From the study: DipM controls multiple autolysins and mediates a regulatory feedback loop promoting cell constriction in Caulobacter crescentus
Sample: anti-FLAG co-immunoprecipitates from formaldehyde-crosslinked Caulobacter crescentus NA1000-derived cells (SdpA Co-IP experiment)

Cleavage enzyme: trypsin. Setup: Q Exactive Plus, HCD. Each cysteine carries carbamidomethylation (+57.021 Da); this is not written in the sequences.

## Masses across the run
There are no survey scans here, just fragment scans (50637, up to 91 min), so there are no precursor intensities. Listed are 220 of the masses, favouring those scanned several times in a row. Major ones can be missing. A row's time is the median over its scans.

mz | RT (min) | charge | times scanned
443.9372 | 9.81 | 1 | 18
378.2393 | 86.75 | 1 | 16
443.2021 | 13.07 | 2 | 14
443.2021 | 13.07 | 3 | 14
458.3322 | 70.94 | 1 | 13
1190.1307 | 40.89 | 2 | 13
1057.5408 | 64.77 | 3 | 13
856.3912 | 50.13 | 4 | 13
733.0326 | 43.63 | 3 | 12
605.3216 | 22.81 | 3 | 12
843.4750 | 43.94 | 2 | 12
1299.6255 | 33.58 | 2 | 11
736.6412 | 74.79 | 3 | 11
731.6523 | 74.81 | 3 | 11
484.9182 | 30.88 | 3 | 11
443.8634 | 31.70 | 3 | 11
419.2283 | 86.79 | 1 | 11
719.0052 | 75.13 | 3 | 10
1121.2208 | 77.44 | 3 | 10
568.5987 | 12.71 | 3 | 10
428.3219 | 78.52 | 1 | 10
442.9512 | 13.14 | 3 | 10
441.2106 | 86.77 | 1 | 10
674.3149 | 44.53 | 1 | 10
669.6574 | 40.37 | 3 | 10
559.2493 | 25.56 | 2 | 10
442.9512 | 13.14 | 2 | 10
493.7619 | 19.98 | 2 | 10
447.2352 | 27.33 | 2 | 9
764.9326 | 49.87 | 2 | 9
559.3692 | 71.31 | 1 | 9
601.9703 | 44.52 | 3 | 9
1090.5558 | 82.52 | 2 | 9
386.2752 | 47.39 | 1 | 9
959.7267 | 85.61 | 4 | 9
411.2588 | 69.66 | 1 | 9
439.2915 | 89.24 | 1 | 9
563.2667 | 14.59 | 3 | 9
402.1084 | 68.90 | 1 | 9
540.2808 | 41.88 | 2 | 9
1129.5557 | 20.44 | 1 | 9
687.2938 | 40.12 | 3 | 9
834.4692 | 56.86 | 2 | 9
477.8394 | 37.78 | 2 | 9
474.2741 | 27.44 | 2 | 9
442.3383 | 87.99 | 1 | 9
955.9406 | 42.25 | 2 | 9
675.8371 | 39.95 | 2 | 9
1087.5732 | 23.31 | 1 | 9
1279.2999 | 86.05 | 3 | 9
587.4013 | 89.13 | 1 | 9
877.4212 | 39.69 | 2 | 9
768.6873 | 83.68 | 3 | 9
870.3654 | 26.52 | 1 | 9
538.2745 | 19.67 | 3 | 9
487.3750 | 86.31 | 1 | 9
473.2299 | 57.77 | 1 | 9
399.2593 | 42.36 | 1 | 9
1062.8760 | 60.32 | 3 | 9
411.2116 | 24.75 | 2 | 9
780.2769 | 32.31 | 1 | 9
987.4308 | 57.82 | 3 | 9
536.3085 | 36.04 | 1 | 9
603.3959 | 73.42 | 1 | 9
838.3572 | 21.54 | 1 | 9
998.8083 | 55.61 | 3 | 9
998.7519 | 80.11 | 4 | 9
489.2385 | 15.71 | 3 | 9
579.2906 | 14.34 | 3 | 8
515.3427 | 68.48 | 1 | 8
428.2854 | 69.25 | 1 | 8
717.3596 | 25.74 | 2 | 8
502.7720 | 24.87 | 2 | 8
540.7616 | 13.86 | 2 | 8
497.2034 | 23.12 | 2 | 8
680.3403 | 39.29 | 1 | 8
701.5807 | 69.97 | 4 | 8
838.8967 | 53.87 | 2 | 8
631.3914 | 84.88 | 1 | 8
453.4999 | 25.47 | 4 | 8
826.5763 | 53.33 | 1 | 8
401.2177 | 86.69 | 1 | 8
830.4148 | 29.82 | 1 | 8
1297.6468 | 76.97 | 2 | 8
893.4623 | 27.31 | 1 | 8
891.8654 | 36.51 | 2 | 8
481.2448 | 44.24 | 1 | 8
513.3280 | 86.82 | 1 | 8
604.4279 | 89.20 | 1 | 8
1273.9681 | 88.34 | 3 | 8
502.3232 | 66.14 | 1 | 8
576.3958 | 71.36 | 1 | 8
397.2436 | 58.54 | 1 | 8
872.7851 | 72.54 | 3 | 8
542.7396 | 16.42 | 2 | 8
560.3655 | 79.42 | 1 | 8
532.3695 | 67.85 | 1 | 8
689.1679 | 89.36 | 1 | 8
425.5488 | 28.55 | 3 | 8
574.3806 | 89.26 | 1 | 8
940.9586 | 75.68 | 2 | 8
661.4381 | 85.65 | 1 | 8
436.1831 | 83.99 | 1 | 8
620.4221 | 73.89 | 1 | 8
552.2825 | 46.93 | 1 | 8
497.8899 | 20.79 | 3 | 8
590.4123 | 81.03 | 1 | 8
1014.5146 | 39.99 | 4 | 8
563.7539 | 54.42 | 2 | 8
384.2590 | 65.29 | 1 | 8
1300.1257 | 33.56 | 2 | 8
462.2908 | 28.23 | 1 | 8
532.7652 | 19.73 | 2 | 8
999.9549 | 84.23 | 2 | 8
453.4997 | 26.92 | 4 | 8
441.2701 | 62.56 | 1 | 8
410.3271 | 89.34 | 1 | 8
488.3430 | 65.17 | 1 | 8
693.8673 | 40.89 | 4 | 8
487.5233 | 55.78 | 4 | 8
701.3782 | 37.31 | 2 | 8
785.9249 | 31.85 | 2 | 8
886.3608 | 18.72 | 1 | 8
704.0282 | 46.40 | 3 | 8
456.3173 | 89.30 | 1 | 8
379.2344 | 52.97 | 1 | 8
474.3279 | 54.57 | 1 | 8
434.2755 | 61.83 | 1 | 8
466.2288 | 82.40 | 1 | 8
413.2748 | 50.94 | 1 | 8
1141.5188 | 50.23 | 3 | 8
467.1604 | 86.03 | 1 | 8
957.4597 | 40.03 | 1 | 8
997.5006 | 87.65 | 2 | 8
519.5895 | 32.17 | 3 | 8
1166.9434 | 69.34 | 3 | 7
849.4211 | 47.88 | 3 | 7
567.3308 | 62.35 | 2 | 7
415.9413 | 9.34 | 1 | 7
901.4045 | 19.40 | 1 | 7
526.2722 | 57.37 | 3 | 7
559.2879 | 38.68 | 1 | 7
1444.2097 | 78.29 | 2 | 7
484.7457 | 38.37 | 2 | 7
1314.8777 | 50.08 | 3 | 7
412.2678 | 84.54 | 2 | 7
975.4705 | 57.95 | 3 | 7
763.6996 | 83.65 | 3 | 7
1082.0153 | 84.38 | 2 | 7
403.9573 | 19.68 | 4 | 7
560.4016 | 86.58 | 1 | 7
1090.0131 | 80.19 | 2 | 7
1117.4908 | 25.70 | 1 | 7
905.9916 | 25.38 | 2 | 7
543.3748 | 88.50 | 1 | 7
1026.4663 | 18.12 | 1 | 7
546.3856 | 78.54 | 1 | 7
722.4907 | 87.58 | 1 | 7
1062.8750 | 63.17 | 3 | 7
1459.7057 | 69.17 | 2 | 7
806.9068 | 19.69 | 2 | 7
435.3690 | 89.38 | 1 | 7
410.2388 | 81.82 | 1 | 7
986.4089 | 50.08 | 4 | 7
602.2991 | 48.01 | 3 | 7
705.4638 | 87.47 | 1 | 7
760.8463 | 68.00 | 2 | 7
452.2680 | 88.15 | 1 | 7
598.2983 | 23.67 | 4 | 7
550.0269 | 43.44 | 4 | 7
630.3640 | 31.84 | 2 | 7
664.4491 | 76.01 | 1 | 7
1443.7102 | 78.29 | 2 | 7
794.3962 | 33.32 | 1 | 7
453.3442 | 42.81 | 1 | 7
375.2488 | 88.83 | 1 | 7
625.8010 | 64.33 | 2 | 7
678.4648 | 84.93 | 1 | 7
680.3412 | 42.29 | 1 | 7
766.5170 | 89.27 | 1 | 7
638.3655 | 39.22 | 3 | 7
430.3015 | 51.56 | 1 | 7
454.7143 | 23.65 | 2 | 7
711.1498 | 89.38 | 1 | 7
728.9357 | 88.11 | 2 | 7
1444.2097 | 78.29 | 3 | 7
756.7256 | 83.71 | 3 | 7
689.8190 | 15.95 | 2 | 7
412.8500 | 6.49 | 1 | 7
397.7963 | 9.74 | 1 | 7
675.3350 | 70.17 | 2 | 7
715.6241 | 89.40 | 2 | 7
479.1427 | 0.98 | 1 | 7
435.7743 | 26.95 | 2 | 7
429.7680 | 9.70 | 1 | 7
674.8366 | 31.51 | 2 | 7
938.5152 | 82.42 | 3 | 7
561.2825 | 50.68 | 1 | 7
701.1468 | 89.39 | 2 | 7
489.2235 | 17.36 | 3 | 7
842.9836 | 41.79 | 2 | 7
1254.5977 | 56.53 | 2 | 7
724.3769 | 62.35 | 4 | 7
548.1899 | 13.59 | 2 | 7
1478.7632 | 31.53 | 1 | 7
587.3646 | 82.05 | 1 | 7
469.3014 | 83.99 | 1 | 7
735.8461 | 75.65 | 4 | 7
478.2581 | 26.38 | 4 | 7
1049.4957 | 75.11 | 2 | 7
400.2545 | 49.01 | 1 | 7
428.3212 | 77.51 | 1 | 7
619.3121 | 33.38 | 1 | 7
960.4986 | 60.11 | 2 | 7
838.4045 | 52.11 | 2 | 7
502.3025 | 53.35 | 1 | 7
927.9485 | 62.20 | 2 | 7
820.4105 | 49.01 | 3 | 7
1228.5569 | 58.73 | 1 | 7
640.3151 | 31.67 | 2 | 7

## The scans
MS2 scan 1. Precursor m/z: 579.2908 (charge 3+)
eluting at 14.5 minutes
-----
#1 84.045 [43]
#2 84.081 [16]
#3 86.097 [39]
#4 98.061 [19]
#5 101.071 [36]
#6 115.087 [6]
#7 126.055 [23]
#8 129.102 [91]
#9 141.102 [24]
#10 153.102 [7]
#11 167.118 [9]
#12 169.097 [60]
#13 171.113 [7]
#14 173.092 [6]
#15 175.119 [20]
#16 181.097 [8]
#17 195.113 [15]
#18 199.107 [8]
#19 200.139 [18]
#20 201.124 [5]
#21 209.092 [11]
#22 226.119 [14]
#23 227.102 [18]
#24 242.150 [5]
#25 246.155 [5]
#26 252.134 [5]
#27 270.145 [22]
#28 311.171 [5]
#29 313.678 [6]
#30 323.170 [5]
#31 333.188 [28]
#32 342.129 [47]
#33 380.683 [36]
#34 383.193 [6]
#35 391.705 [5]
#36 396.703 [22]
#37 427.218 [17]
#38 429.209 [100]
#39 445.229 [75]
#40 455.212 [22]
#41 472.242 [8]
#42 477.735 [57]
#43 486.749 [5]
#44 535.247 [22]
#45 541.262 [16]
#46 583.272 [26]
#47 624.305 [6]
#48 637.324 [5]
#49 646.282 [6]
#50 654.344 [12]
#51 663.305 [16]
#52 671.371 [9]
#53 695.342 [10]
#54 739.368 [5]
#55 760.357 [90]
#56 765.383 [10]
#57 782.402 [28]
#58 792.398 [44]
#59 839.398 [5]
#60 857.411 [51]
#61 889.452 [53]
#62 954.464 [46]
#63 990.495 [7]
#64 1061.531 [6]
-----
Fragment assignments: {"175.119": "y1 +R", "246.155": "y2 +A", "333.188": "y3 +S", "535.247": "y5 +SD", "663.305": "y6 +Q", "760.357": "y7 +P", "380.683": "y7^2", "857.411": "y8 +P", "429.209": "y8^2", "954.464": "y9 +P", "477.735": "y9^2", "200.139": "b2 +AK", "541.262": "b5 +PED", "654.344": "b6 +I", "782.402": "b7 +Q", "391.705": "b7^2", "646.282": "y6-NH3", "839.398": "y8-H2O", "637.324": "b6-NH3", "765.383": "b7-NH3", "383.193": "b7-NH3^2", "167.118": "internal PP-CO", "195.113": "internal PP", "199.107": "internal PE-CO", "209.092": "internal PE-H2O", "226.119": "internal QP", "227.102": "internal PE", "242.150": "internal IQ", "323.170": "internal QPP", "342.129": "internal PED", "455.212": "internal PEDI", "583.272": "internal PEDIQ", "84.045": "imm. E-H2O", "84.081": "imm. K-NH3", "86.097": "imm. L/I", "101.071": "imm. Q"}
Leading candidate: AKPEDIQPPPQSDSAR
Estimated confidence: near certain
Source protein: Poly(3-hydroxyalkanoate) polymerase (CCNA_01444, A0A0H3C9D4)

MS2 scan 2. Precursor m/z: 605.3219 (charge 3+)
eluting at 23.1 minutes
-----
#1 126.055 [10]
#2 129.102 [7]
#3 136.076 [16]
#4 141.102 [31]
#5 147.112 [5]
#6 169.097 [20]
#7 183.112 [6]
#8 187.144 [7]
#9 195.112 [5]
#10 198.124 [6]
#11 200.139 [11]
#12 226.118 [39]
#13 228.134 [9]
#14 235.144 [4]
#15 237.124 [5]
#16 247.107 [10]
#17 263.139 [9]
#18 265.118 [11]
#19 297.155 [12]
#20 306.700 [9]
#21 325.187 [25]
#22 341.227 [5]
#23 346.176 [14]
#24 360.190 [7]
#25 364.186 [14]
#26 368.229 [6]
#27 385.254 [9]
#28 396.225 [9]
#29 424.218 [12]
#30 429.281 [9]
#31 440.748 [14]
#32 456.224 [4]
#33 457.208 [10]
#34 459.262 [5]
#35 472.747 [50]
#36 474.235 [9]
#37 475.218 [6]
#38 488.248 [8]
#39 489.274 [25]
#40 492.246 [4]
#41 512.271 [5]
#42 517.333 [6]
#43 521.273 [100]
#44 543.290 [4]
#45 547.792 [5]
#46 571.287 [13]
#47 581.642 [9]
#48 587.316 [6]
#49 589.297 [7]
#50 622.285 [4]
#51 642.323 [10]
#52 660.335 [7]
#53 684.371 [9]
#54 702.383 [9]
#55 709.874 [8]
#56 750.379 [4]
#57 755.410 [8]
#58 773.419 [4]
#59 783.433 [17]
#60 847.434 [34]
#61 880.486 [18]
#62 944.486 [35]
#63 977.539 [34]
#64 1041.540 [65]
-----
Fragment assignments: {"147.112": "y1 +K", "622.285": "y5", "750.379": "y6 +K", "847.434": "y7 +P", "424.218": "y7^2", "944.486": "y8 +P", "472.747": "y8^2", "1041.540": "y9 +P", "521.273": "y9^2", "709.874": "y12^2 +YTI", "581.642": "y15^3 +PQV", "169.097": "b2 +AP", "297.155": "b3 +Q", "396.225": "b4 +V", "660.335": "b6 +YT", "773.419": "b7 +I", "129.102": "y1-H2O", "200.139": "y2-H2O", "783.433": "y7-CH4SO", "880.486": "y8-CH4SO", "440.748": "y8-CH4SO^2", "977.539": "y9-CH4SO", "489.274": "y9-CH4SO^2", "512.271": "y9-H2O^2", "642.323": "b6-H2O", "755.410": "b7-H2O", "141.102": "a2", "368.229": "a4", "195.112": "internal PP", "198.124": "internal PQ-CO", "226.118": "internal PQ", "228.134": "internal QV", "235.144": "internal VY-CO", "237.124": "internal YT-CO", "247.107": "internal YT-H2O", "263.139": "internal VY", "265.118": "internal YT", "325.187": "internal PQV", "346.176": "internal VYT-H2O", "364.186": "internal VYT", "488.248": "internal PQVY", "492.246": "internal QVYT", "589.297": "internal PQVYT", "702.383": "internal PQVYTI", "136.076": "imm. Y"}
Leading candidate: APQVYTIPPPKEQM[+15.9949]AK
Estimated confidence: near certain

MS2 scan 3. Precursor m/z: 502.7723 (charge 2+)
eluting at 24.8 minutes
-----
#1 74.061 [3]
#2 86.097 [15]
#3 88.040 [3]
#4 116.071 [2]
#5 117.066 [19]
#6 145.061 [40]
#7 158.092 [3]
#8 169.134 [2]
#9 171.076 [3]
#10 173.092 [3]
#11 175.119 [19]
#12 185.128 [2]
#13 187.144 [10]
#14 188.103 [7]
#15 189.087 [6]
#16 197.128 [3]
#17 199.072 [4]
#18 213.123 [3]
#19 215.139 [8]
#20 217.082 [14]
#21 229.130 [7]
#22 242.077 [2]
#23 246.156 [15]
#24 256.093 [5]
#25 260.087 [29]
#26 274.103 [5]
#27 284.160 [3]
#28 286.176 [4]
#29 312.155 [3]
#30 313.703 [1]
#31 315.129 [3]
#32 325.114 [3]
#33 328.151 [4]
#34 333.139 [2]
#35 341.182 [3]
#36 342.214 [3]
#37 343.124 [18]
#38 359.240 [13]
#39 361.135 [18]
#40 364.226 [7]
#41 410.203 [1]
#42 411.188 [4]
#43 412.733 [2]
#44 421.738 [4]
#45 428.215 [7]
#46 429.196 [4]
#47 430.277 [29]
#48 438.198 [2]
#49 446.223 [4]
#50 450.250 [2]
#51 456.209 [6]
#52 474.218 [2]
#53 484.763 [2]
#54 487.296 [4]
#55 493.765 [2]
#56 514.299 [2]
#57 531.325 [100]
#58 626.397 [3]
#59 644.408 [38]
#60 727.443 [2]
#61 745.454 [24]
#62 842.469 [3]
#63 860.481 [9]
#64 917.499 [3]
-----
Fragment assignments: {"175.119": "y1 +R", "246.156": "y2 +A", "359.240": "y3 +I", "430.277": "y4 +A", "531.325": "y5 +T", "644.408": "y6 +L", "745.454": "y7 +T", "860.481": "y8 +D", "917.499": "y9 +G", "145.061": "b2 +SG", "260.087": "b3 +D", "361.135": "b4 +T", "474.218": "b5 +L", "158.092": "y1-NH3", "229.130": "y2-NH3", "342.214": "y3-NH3", "514.299": "y5-NH3", "626.397": "y6-H2O", "313.703": "y6-H2O^2", "727.443": "y7-H2O", "364.226": "y7-H2O^2", "842.469": "y8-H2O", "421.738": "y8-H2O^2", "450.250": "y9-H2O^2", "242.077": "b3-H2O", "343.124": "b4-H2O", "456.209": "b5-H2O", "117.066": "a2", "333.139": "a4", "446.223": "a5", "493.765": "p-H2O^2", "173.092": "internal TA", "185.128": "internal AI", "187.144": "internal TL-CO", "189.087": "internal DT-CO", "197.128": "internal TL-H2O", "199.072": "internal DT-H2O", "215.139": "internal TL", "217.082": "internal DT", "256.093": "internal GDT-H2O", "274.103": "internal GDT", "286.176": "internal LTA", "74.061": "imm. T", "86.097": "imm. L/I", "88.040": "imm. D"}
Leading candidate: SGDTLTAIAR
Estimated confidence: near certain
Source protein: Cell division protein DipM (dipM, A0A0H3C9Q9)

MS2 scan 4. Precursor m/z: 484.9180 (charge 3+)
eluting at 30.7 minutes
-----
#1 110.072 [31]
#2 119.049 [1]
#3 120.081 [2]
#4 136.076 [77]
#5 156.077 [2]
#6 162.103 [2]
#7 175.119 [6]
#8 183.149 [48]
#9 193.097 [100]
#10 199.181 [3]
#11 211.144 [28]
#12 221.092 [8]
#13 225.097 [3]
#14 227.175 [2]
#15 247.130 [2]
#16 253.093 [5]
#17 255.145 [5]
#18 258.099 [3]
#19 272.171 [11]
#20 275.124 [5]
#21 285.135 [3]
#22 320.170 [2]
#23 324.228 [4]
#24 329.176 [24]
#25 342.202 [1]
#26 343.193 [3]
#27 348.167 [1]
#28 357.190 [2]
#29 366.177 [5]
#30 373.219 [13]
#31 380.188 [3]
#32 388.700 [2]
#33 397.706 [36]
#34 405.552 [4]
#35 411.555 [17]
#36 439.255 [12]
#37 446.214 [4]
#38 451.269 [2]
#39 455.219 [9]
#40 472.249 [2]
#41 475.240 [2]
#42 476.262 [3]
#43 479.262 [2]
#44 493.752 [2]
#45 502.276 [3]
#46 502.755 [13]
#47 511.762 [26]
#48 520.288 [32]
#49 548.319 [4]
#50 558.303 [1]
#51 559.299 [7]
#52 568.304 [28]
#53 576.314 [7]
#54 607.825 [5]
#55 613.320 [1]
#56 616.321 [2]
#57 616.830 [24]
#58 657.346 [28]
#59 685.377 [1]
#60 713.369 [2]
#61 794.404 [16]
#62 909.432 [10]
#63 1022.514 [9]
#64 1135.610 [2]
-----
Fragment assignments: {"175.119": "y1 +R", "272.171": "y2 +P", "373.219": "y3 +T", "520.288": "y4 +F", "657.346": "y5 +H", "329.176": "y5^2", "794.404": "y6 +H", "397.706": "y6^2", "909.432": "y7 +D", "455.219": "y7^2", "1022.514": "y8 +L", "511.762": "y8^2", "1135.610": "y9 +L", "568.304": "y9^2", "616.830": "y10^2 +P", "411.555": "y10^3", "221.092": "b2 +GY", "255.145": "y2-NH3", "502.276": "y4-H2O", "320.170": "y5-H2O^2", "388.700": "y6-H2O^2", "446.214": "y7-H2O^2", "502.755": "y8-H2O^2", "559.299": "y9-H2O^2", "607.825": "y10-H2O^2", "193.097": "a2", "183.149": "internal PL-CO", "199.181": "internal LL-CO", "211.144": "internal PL", "225.097": "internal DH-CO", "227.175": "internal LL", "247.130": "internal HH-CO", "253.093": "internal DH", "275.124": "internal HH", "285.135": "internal HF", "324.228": "internal PLL", "342.202": "internal LLD", "366.177": "internal LDH", "439.255": "internal PLLD", "479.262": "internal LLDH", "576.314": "internal PLLDH", "713.369": "internal PLLDHH", "110.072": "imm. H", "120.081": "imm. F", "136.076": "imm. Y"}
Leading candidate: GYPLLDHHFTPR
Estimated confidence: near certain
Source protein: Soluble lytic murein transglycosylase SdpA (sdpA, A0A0H3C7P1)

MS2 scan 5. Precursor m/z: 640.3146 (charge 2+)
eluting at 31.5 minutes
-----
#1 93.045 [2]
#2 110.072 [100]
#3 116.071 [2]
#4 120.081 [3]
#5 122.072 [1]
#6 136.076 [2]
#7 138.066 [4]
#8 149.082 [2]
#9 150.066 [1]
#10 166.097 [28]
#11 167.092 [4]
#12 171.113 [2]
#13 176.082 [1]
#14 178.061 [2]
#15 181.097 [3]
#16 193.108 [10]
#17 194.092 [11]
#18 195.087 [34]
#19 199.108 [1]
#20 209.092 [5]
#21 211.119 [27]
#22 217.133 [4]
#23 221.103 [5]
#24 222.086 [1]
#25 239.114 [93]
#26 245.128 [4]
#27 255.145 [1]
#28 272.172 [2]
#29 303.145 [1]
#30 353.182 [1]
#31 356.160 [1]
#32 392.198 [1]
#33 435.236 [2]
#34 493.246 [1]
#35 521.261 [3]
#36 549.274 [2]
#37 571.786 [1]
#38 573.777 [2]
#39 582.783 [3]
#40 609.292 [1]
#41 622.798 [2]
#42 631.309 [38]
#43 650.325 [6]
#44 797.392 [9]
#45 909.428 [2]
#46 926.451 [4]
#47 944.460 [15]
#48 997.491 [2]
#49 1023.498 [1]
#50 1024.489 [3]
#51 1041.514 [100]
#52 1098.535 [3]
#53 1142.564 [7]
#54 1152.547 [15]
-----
Fragment assignments: {"116.071": "y1 +P", "272.172": "y2 +R", "435.236": "y3 +Y", "549.274": "y4 +N", "650.325": "y5 +T", "797.392": "y6 +F", "944.460": "y7 +F", "1041.514": "y8 +P", "521.261": "y8^2", "1142.564": "y9 +T", "571.786": "y9^2", "239.114": "b2 +HT", "582.783": "b9^2", "255.145": "y2-NH3", "926.451": "y7-H2O", "1023.498": "y8-H2O", "1024.489": "y8-NH3", "221.103": "b2-H2O", "573.777": "b9-H2O^2", "211.119": "a2", "631.309": "p-H2O^2", "171.113": "internal TP-CO", "181.097": "internal TP-H2O", "199.108": "internal TP", "217.133": "internal PF-CO", "245.128": "internal PF", "392.198": "internal PFF", "493.246": "internal TPFF", "110.072": "imm. H", "120.081": "imm. F", "136.076": "imm. Y"}
Leading candidate: HTPFFTNYRP
Estimated confidence: near certain
Source protein: Elongation factor Tu (tufA, Q99QM0)

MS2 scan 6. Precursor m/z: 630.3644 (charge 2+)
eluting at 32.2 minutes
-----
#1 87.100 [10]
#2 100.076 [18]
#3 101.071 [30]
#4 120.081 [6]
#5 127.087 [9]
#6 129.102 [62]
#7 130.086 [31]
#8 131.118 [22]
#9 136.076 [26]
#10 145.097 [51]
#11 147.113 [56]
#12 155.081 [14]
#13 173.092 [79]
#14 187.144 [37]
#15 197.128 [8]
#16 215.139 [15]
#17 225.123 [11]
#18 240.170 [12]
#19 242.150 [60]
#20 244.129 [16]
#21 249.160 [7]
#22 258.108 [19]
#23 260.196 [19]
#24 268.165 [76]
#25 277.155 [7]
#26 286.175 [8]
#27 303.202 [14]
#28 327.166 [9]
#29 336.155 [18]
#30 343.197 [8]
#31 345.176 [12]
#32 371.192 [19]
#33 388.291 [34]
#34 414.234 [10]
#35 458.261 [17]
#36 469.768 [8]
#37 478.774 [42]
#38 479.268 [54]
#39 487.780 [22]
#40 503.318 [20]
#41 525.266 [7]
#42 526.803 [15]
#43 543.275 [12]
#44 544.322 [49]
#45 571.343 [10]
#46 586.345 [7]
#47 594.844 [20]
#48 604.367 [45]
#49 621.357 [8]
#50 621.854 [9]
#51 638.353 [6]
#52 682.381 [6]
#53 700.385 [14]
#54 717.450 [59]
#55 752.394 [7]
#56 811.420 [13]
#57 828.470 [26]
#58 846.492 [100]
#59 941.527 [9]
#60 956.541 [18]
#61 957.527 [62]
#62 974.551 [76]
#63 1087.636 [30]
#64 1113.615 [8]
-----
Fragment assignments: {"147.113": "y1 +K", "260.196": "y2 +I", "388.291": "y3 +K", "503.318": "y4 +D", "604.367": "y5 +T", "717.450": "y6 +L", "846.492": "y7 +E", "974.551": "y8 +Q", "487.780": "y8^2", "1087.636": "y9 +I", "544.322": "y9^2", "594.844": "y10^2 +T", "173.092": "b2 +AT", "286.175": "b3 +I", "414.234": "b4 +Q", "543.275": "b5 +E", "1113.615": "b10", "129.102": "y1-H2O", "130.086": "y1-NH3", "956.541": "y8-H2O", "957.527": "y8-NH3", "478.774": "y8-H2O^2", "479.268": "y8-NH3^2", "155.081": "b2-H2O", "268.165": "b3-H2O", "525.266": "b5-H2O", "638.353": "b6-H2O", "145.097": "a2", "621.357": "p-H2O^2", "621.854": "p-NH3^2", "187.144": "internal TI-CO", "197.128": "internal TI-H2O", "215.139": "internal TI", "242.150": "internal IQ", "244.129": "internal DK", "258.108": "internal QE", "327.166": "internal TDK-H2O", "343.197": "internal TIQ", "345.176": "internal TDK", "371.192": "internal IQE", "458.261": "internal LTDK", "101.071": "imm. Q"}
Leading candidate: ATIQELTDKIK
Estimated confidence: near certain
Source protein: Nonspecific lipid-transfer protein (CCNA_02337, A0A0H3CBU0)

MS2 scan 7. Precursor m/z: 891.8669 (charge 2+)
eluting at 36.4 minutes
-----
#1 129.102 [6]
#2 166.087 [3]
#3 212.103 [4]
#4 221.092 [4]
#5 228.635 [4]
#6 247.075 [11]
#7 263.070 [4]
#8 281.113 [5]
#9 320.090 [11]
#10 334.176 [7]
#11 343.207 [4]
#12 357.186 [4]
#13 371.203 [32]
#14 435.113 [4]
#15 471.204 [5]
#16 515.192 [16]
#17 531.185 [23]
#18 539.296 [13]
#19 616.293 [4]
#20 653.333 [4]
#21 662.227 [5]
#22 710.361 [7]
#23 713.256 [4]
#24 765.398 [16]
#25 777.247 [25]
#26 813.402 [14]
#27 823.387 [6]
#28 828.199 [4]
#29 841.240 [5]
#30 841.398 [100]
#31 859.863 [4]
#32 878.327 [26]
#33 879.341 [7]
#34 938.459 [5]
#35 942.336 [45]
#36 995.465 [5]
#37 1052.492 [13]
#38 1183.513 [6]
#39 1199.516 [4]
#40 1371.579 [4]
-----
Fragment assignments: {"166.087": "y1 +F", "281.113": "y2 +D", "942.336": "y9", "371.203": "b5", "539.296": "b7 +PA", "653.333": "b9 +GG", "710.361": "b10 +G", "841.398": "b11 +M", "938.459": "b12 +P", "995.465": "b13 +G", "1052.492": "b14 +G", "1199.516": "b15 +M[+15.9949]", "1371.579": "b17 +GD", "823.387": "b11-H2O", "343.207": "a5", "813.402": "a11", "859.863": "p-CH4SO^2", "212.103": "internal PGG", "247.075": "internal DM", "320.090": "internal M[+15.9949]GD", "471.204": "internal PAGGGM", "531.185": "internal PGGM[+15.9949]GD"}
Leading candidate: KGGGAPAGGGMPGGM[+15.9949]GDMDF
Estimated confidence: very likely
Source protein: Chaperonin GroEL (groEL, B8H163)

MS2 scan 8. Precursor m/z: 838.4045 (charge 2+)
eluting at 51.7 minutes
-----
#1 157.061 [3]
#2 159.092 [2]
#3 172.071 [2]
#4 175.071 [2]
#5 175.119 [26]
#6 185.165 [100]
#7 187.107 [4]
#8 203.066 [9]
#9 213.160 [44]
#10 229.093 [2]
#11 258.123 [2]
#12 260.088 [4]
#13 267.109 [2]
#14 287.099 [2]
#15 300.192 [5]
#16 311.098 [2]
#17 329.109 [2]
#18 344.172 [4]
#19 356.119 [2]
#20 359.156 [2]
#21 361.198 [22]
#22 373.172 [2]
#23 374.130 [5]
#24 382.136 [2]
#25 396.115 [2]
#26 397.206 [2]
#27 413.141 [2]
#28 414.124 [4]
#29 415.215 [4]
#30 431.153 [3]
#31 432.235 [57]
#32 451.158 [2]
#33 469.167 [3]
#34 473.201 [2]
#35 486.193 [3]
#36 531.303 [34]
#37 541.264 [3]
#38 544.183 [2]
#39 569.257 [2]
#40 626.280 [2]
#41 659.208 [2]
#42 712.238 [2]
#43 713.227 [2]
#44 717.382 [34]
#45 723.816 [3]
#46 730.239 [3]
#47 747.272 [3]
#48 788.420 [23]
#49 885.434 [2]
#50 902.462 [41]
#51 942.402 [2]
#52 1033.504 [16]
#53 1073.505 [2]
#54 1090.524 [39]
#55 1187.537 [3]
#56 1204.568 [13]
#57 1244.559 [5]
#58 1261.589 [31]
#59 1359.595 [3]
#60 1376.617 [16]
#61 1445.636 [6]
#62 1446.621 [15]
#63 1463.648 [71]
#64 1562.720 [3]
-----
Fragment assignments: {"175.119": "y1 +R", "361.198": "y2 +W", "432.235": "y3 +A", "531.303": "y4 +V", "717.382": "y5 +W", "788.420": "y6 +A", "902.462": "y7 +N", "1033.504": "y8 +M", "1090.524": "y9 +G", "1204.568": "y10 +N", "1261.589": "y11 +G", "1376.617": "y12 +D", "1463.648": "y13 +S", "1562.720": "y14 +V", "213.160": "b2 +IV", "300.192": "b3 +S", "415.215": "b4 +D", "344.172": "y2-NH3", "885.434": "y7-NH3", "1073.505": "y9-NH3", "1187.537": "y10-NH3", "1359.595": "y12-NH3", "1445.636": "y13-H2O", "1446.621": "y13-NH3", "723.816": "y13-NH3^2", "397.206": "b4-H2O", "569.257": "b6-NH3", "626.280": "b7-NH3", "942.402": "b10-NH3", "185.165": "a2", "172.071": "internal GN", "175.071": "internal SD-CO", "187.107": "internal VS", "203.066": "internal SD", "229.093": "internal GNG", "258.123": "internal AW", "260.088": "internal SDG", "287.099": "internal DGN", "359.156": "internal VSDG", "374.130": "internal SDGN", "159.092": "imm. W"}
Leading candidate: IVSDGNGMNAWVAWR
Estimated confidence: near certain
Source protein: Lysozyme C (LYZ, P00698, Gallus gallus), a common contaminant

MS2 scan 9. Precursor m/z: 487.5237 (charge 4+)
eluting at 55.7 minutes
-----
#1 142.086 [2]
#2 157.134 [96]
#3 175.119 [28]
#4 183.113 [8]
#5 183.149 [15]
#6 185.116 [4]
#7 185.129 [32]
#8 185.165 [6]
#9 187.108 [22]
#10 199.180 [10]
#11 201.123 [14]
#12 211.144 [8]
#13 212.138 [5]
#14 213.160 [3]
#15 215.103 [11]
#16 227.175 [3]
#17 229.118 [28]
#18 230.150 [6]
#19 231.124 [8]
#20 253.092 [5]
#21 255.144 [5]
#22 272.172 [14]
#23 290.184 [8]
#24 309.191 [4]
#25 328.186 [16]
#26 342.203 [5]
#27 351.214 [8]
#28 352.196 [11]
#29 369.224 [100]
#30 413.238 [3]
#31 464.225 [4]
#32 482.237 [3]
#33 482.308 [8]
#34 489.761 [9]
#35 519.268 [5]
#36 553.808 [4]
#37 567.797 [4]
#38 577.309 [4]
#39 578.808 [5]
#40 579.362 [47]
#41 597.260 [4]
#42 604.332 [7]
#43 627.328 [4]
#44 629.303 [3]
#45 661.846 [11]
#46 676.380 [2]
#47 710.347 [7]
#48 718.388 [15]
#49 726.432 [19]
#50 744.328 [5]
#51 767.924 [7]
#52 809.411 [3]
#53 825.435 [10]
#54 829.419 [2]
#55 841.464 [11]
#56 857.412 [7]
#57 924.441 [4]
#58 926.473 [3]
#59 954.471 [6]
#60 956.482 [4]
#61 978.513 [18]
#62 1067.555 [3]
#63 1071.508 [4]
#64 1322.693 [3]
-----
Fragment assignments: {"175.119": "y1 +R", "272.172": "y2 +P", "369.224": "y3 +P", "185.116": "y3^2", "482.308": "y4 +L", "579.362": "y5 +P", "290.184": "y5^2", "726.432": "y6 +F", "978.513": "y8 +HD", "489.761": "y8^2", "604.332": "y10^2 +TK", "1322.693": "y11 +D", "661.846": "y11^2", "718.388": "y12^2 +L", "767.924": "y13^2 +V", "825.435": "y14^2 +D", "185.129": "b2 +AL", "413.238": "b4 +LD", "841.464": "b8", "553.808": "b10^2 +KH", "255.144": "y2-NH3", "351.214": "y3-H2O", "352.196": "y3-NH3", "157.134": "a2", "183.149": "internal PL-CO", "185.165": "internal VL-CO", "187.108": "internal DV-CO", "199.180": "internal LL-CO", "201.123": "internal LD-CO", "211.144": "internal PL", "212.138": "internal TK-H2O", "213.160": "internal VL", "215.103": "internal DV", "227.175": "internal LL", "229.118": "internal LD", "230.150": "internal TK", "253.092": "internal HD", "328.186": "internal LDV", "342.203": "internal LLD", "482.237": "internal DTKH"}
Leading candidate: ALLDVLDTKHDFPLPPR
Estimated confidence: near certain
Source protein: Trigger factor (tig, B8GX17)

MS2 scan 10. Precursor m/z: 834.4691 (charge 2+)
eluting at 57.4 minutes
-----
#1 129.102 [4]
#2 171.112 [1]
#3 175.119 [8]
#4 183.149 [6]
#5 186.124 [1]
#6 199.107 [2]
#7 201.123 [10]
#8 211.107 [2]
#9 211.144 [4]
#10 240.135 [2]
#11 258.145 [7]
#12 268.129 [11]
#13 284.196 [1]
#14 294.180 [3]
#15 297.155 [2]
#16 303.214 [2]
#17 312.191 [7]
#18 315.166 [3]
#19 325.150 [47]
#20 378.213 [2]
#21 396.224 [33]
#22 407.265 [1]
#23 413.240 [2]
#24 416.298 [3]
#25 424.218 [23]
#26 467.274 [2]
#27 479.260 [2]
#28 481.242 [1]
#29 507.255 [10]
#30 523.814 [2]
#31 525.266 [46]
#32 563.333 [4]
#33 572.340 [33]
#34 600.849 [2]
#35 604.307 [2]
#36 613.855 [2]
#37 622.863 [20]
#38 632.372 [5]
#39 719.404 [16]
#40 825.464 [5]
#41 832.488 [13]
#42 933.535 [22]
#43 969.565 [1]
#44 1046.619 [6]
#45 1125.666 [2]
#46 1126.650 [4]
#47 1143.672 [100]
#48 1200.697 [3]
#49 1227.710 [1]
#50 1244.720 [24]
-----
Fragment assignments: {"175.119": "y1 +R", "1046.619": "y9", "523.814": "y9^2", "1143.672": "y10 +P", "572.340": "y10^2", "1125.666": "y10-H2O", "1126.650": "y10-NH3", "563.333": "y10-H2O^2"}
Leading candidate: SPSRPPQTKLSTGRR
Estimated confidence: toss-up
Source protein: Uncharacterized protein (CCNA_00927, A0A0H3C859), if the peptide is right

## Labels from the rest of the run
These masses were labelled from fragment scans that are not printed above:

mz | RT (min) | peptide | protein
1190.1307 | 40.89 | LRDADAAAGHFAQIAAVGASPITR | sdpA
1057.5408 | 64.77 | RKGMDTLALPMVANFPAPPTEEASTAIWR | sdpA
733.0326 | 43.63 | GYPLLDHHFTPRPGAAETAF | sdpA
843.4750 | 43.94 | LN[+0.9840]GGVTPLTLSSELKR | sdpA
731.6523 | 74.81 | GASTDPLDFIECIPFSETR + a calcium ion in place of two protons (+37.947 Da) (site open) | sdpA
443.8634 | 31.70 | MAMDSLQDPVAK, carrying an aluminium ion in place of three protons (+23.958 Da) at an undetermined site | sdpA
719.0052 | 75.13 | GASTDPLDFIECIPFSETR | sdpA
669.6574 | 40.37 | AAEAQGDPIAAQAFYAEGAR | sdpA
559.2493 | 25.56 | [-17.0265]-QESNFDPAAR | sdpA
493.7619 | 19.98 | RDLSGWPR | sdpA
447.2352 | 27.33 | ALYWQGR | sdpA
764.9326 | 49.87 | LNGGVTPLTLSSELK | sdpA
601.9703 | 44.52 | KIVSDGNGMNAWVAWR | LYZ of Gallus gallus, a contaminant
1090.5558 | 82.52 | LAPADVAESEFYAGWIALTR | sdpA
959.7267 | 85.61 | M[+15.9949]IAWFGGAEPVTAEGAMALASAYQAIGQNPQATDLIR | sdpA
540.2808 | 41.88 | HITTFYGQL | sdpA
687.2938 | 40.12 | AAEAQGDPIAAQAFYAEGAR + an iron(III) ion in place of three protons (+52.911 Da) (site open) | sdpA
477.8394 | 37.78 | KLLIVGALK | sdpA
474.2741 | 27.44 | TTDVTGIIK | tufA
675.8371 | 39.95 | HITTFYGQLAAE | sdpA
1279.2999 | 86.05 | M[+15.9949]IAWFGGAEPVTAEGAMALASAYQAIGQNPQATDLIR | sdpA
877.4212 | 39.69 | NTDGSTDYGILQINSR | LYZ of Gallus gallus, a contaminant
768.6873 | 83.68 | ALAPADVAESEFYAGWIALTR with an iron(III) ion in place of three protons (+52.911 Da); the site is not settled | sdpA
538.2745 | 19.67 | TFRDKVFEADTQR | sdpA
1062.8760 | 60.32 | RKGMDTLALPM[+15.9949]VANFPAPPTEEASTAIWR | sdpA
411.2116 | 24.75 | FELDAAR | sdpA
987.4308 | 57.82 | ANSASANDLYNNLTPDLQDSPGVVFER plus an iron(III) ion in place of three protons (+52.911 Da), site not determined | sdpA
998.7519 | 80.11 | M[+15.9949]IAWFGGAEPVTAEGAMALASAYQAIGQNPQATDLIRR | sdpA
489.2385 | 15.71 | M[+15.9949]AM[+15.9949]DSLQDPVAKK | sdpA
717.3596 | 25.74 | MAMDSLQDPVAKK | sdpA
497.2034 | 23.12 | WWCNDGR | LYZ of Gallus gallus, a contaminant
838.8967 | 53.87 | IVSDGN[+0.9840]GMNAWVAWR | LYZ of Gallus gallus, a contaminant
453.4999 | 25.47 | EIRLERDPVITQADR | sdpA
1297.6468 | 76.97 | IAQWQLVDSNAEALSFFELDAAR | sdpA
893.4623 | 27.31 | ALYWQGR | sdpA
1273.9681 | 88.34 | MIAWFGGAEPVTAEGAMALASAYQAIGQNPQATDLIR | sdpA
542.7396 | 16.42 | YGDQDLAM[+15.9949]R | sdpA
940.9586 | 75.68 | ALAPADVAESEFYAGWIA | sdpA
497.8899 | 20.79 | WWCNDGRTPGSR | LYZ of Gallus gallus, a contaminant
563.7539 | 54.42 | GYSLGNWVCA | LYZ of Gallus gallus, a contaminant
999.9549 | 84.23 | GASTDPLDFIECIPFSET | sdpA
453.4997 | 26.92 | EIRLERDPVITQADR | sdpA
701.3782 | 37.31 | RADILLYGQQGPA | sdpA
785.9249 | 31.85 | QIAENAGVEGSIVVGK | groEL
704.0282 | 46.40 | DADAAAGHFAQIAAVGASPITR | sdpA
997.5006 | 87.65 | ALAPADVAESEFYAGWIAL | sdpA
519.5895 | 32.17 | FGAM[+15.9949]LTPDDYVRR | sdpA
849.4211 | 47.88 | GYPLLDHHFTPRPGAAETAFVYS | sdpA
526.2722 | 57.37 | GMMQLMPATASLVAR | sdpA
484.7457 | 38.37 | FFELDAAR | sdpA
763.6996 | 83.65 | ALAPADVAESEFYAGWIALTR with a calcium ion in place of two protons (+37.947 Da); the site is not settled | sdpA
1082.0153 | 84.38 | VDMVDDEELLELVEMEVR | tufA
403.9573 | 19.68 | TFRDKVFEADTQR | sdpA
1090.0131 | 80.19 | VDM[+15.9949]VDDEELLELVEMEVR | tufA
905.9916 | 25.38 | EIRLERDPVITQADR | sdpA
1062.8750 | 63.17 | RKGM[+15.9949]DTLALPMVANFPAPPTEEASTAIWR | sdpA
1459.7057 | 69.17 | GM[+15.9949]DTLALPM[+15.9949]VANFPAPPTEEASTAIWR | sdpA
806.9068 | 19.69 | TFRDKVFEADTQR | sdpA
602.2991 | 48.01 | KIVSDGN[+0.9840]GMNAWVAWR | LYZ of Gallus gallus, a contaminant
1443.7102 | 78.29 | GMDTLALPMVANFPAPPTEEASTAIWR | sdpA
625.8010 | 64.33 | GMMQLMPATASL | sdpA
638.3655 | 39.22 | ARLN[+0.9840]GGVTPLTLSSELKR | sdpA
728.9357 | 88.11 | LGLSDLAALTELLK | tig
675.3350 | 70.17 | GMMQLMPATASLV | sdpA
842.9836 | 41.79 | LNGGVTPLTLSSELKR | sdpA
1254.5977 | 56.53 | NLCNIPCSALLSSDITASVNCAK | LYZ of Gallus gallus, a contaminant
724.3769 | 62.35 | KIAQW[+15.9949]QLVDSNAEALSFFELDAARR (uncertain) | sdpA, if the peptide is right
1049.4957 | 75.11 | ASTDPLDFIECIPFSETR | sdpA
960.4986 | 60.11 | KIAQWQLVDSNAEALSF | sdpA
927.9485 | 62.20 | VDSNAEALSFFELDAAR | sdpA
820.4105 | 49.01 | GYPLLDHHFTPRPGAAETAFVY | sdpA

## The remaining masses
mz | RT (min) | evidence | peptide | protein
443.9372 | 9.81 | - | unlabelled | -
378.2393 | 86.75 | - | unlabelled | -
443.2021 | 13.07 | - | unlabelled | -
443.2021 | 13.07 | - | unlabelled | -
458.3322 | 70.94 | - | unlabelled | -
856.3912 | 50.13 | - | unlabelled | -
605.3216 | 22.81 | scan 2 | APQVYTIPPPKEQM[+15.9949]AK | -
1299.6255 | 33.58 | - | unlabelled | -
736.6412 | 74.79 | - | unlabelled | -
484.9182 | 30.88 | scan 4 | GYPLLDHHFTPR | sdpA
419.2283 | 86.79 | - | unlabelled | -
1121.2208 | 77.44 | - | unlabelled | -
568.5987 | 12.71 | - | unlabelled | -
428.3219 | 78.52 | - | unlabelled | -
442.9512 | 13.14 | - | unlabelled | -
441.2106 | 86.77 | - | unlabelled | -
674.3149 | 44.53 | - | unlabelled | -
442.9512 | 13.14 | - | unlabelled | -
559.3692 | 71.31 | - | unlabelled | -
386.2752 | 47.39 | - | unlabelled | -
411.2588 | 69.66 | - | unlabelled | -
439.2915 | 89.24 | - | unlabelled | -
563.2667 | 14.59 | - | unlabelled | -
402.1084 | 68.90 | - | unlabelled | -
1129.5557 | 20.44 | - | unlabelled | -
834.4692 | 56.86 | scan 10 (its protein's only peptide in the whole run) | SPSRPPQTKLSTGRR (uncertain) | Uncharacterized protein (A0A0H3C859), if the peptide is right (rests on one peptide)
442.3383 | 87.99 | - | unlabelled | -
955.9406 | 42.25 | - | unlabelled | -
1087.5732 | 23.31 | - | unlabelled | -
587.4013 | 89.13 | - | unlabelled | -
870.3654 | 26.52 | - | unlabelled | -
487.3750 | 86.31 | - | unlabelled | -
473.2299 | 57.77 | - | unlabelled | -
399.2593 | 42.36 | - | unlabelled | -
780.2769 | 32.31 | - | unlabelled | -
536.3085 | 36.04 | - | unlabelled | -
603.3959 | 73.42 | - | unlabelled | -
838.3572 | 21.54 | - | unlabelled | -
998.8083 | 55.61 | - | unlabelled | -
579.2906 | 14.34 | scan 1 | AKPEDIQPPPQSDSAR | Poly(3-hydroxyalkanoate) polymerase (A0A0H3C9D4)
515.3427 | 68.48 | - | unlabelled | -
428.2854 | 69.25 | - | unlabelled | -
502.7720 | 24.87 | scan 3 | SGDTLTAIAR | dipM
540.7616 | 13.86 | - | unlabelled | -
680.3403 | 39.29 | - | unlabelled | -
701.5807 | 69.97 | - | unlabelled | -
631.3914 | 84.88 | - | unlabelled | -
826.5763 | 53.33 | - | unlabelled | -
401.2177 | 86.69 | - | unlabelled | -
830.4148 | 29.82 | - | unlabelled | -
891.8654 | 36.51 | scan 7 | KGGGAPAGGGMPGGM[+15.9949]GDMDF | groEL
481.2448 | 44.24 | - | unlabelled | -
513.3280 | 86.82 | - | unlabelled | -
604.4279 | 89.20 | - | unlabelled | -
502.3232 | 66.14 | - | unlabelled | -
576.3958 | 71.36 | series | probably a PEG-type polymer or detergent, in a series 44.026 Da apart in neutral mass | -
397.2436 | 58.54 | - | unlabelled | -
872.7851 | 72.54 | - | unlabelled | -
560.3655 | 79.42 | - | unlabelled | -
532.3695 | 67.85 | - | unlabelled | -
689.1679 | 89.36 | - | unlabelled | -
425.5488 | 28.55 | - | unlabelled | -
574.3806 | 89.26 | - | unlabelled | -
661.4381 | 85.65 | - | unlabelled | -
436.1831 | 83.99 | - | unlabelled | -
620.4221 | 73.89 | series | probably a PEG-type polymer or detergent, in a series 44.026 Da apart in neutral mass | -
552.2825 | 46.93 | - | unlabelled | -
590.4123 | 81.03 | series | probably a PEG-type polymer or detergent, in a series 44.026 Da apart in neutral mass | -
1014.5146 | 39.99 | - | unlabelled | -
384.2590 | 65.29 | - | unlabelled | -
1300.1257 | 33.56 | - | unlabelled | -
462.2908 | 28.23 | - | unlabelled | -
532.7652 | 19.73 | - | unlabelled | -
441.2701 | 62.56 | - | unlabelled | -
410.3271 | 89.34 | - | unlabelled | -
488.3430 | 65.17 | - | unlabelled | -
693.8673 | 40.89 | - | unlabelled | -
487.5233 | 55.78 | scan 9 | ALLDVLDTKHDFPLPPR | tig
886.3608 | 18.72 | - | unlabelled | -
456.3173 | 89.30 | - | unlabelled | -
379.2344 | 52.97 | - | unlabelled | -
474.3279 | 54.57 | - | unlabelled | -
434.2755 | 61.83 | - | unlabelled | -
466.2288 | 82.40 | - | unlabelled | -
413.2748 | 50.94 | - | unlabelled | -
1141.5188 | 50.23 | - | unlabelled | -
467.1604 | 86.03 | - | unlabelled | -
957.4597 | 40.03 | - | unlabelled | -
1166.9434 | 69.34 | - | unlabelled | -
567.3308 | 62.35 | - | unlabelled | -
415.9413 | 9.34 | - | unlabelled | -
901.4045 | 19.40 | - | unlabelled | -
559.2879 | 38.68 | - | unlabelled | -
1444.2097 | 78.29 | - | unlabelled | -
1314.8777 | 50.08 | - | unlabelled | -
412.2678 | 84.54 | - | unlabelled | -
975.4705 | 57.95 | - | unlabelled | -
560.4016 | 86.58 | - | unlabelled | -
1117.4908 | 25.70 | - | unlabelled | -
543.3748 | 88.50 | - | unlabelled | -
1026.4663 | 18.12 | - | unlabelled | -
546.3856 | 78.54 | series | probably a PEG-type polymer or detergent, in a series 44.026 Da apart in neutral mass | -
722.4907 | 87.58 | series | probably a PEG-type polymer or detergent, in a series 44.026 Da apart in neutral mass | -
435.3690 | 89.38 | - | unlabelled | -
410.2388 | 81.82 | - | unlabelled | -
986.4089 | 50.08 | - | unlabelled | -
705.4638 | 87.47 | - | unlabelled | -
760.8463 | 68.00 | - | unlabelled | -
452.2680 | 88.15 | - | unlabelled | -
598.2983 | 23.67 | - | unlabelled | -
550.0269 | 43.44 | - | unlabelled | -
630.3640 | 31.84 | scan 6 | ATIQELTDKIK | Nonspecific lipid-transfer protein (A0A0H3CBU0)
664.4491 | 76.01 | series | probably a PEG-type polymer or detergent, in a series 44.026 Da apart in neutral mass | -
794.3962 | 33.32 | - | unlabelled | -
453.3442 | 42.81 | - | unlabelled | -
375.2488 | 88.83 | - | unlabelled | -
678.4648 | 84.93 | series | probably a PEG-type polymer or detergent, in a series 44.026 Da apart in neutral mass | -
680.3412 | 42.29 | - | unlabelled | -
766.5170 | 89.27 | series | probably a PEG-type polymer or detergent, in a series 44.026 Da apart in neutral mass | -
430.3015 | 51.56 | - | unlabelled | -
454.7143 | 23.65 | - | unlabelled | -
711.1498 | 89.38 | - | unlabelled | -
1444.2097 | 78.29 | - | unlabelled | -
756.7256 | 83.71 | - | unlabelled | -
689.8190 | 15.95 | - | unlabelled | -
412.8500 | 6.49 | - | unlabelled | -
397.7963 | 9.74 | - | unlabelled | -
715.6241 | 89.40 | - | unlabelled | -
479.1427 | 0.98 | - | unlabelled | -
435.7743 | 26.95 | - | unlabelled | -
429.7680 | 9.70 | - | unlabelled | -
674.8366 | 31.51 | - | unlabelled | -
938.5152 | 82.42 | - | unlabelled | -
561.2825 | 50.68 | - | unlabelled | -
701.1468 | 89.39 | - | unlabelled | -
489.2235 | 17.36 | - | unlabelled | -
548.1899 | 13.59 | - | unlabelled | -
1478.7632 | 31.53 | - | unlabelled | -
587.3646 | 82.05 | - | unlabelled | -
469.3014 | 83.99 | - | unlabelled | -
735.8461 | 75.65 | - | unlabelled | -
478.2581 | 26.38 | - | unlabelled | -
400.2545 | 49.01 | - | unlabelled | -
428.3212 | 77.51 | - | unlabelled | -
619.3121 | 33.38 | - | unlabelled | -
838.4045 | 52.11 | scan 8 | IVSDGNGMNAWVAWR | LYZ of Gallus gallus, a contaminant
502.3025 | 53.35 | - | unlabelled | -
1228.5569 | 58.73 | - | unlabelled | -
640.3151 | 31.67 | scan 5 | HTPFFTNYRP | tufA

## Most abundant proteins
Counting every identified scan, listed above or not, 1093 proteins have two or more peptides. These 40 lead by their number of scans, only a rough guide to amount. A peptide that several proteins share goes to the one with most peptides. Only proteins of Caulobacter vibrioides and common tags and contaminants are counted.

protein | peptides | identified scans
Soluble lytic murein transglycosylase SdpA (sdpA, A0A0H3C7P1) | 354 | 4563
Lysozyme C (LYZ, P00698, Gallus gallus), a common contaminant | 51 | 304
Elongation factor Tu (tufA, Q99QM0) | 63 | 289
beta-glucosidase (CCNA_03149, A0A0H3CBJ4) | 83 | 250
Cell division protein DipM (dipM, A0A0H3C9Q9) | 58 | 225
Elongation factor G (fusA, B8H414) | 75 | 223
Chaperonin GroEL (groEL, B8H163) | 50 | 217
DNA-directed RNA polymerase subunit beta (rpoB, B8GZW7) | 78 | 167
DNA-directed RNA polymerase subunit beta' (rpoC, Q9AAU1) | 69 | 136
Adenosylhomocysteinase (ahcY, Q9ABH0) | 44 | 121
M16 family peptidase (CCNA_02661, A0A0H3CB39) | 54 | 119
ATP synthase subunit beta (atpD, Q9A2V9) | 42 | 119
Chaperone protein DnaK (dnaK, P20442) | 41 | 118
Peptidase, M16 family (CCNA_02721, A0A0H3CCX1) | 51 | 106
Trigger factor (tig, B8GX17) | 35 | 106
Pyruvate, phosphate dikinase (CCNA_01538, A0A0H3C7L8) | 47 | 105
M28-family zinc peptidase (CCNA_03205, A0A0H3CE84) | 47 | 105
5-methyltetrahydropteroyltriglutamate--homocysteine methyltransferase (metE, Q9AAW1) | 39 | 104
ATP synthase subunit alpha (atpA, B8H5I2) | 37 | 102
2-oxoglutarate dehydrogenase E1 component (sucA, A0A0H3C4B5) | 46 | 93
Glutamine synthetase (glnA, A0A0H3C9D7) | 34 | 93
Uncharacterized protein (CCNA_00398, A0A0H3C6R0) | 31 | 92
Protein translocase subunit SecA (secA, B8H392) | 52 | 88
Elongation factor Ts (tsf, B8GWS2) | 26 | 88
Lysophospholipase L2 (CCNA_01808, A0A0H3C897) | 29 | 85
Translation initiation factor IF-2 (infB, Q9AC25) | 41 | 78
Alanine--tRNA ligase (alaS, Q9A5C1) | 36 | 72
Zinc metalloprotease (CCNA_03619, A0A0H3CCN8) | 42 | 71
30S ribosomal protein S1 (CCNA_03702, A0A0H3CCW5) | 33 | 71
Acetyl-CoA acetyltransferase (CCNA_00544, A0A0H3C5Q0) | 25 | 71
Acylamino-acid-releasing enzyme (CCNA_03355, A0A0H3CC42) | 33 | 68
Methionine adenosyltransferase (metK, A0A0H3C5U2) | 32 | 67
D-3-phosphoglycerate dehydrogenase (CCNA_03322, A0A0H3CCT7) | 32 | 66
Enolase (eno, B8GW68) | 29 | 66
Membrane fusion protein (MFP) family protein (rsaE, A0A0H3C6E1) | 29 | 61
Glyceraldehyde 3-phosphate dehydrogenase (CCNA_03358, A0A0H3CEP3) | 26 | 60
Citrate synthase (CCNA_01983, A0A0H3C985) | 26 | 59
Aconitate hydratase (acnA, A0A0H3CE29) | 26 | 58
Cell division protein FtsZ (ftsZ, B8H080) | 23 | 58
Polyribonucleotide nucleotidyltransferase (pnp, B8GWZ0) | 29 | 57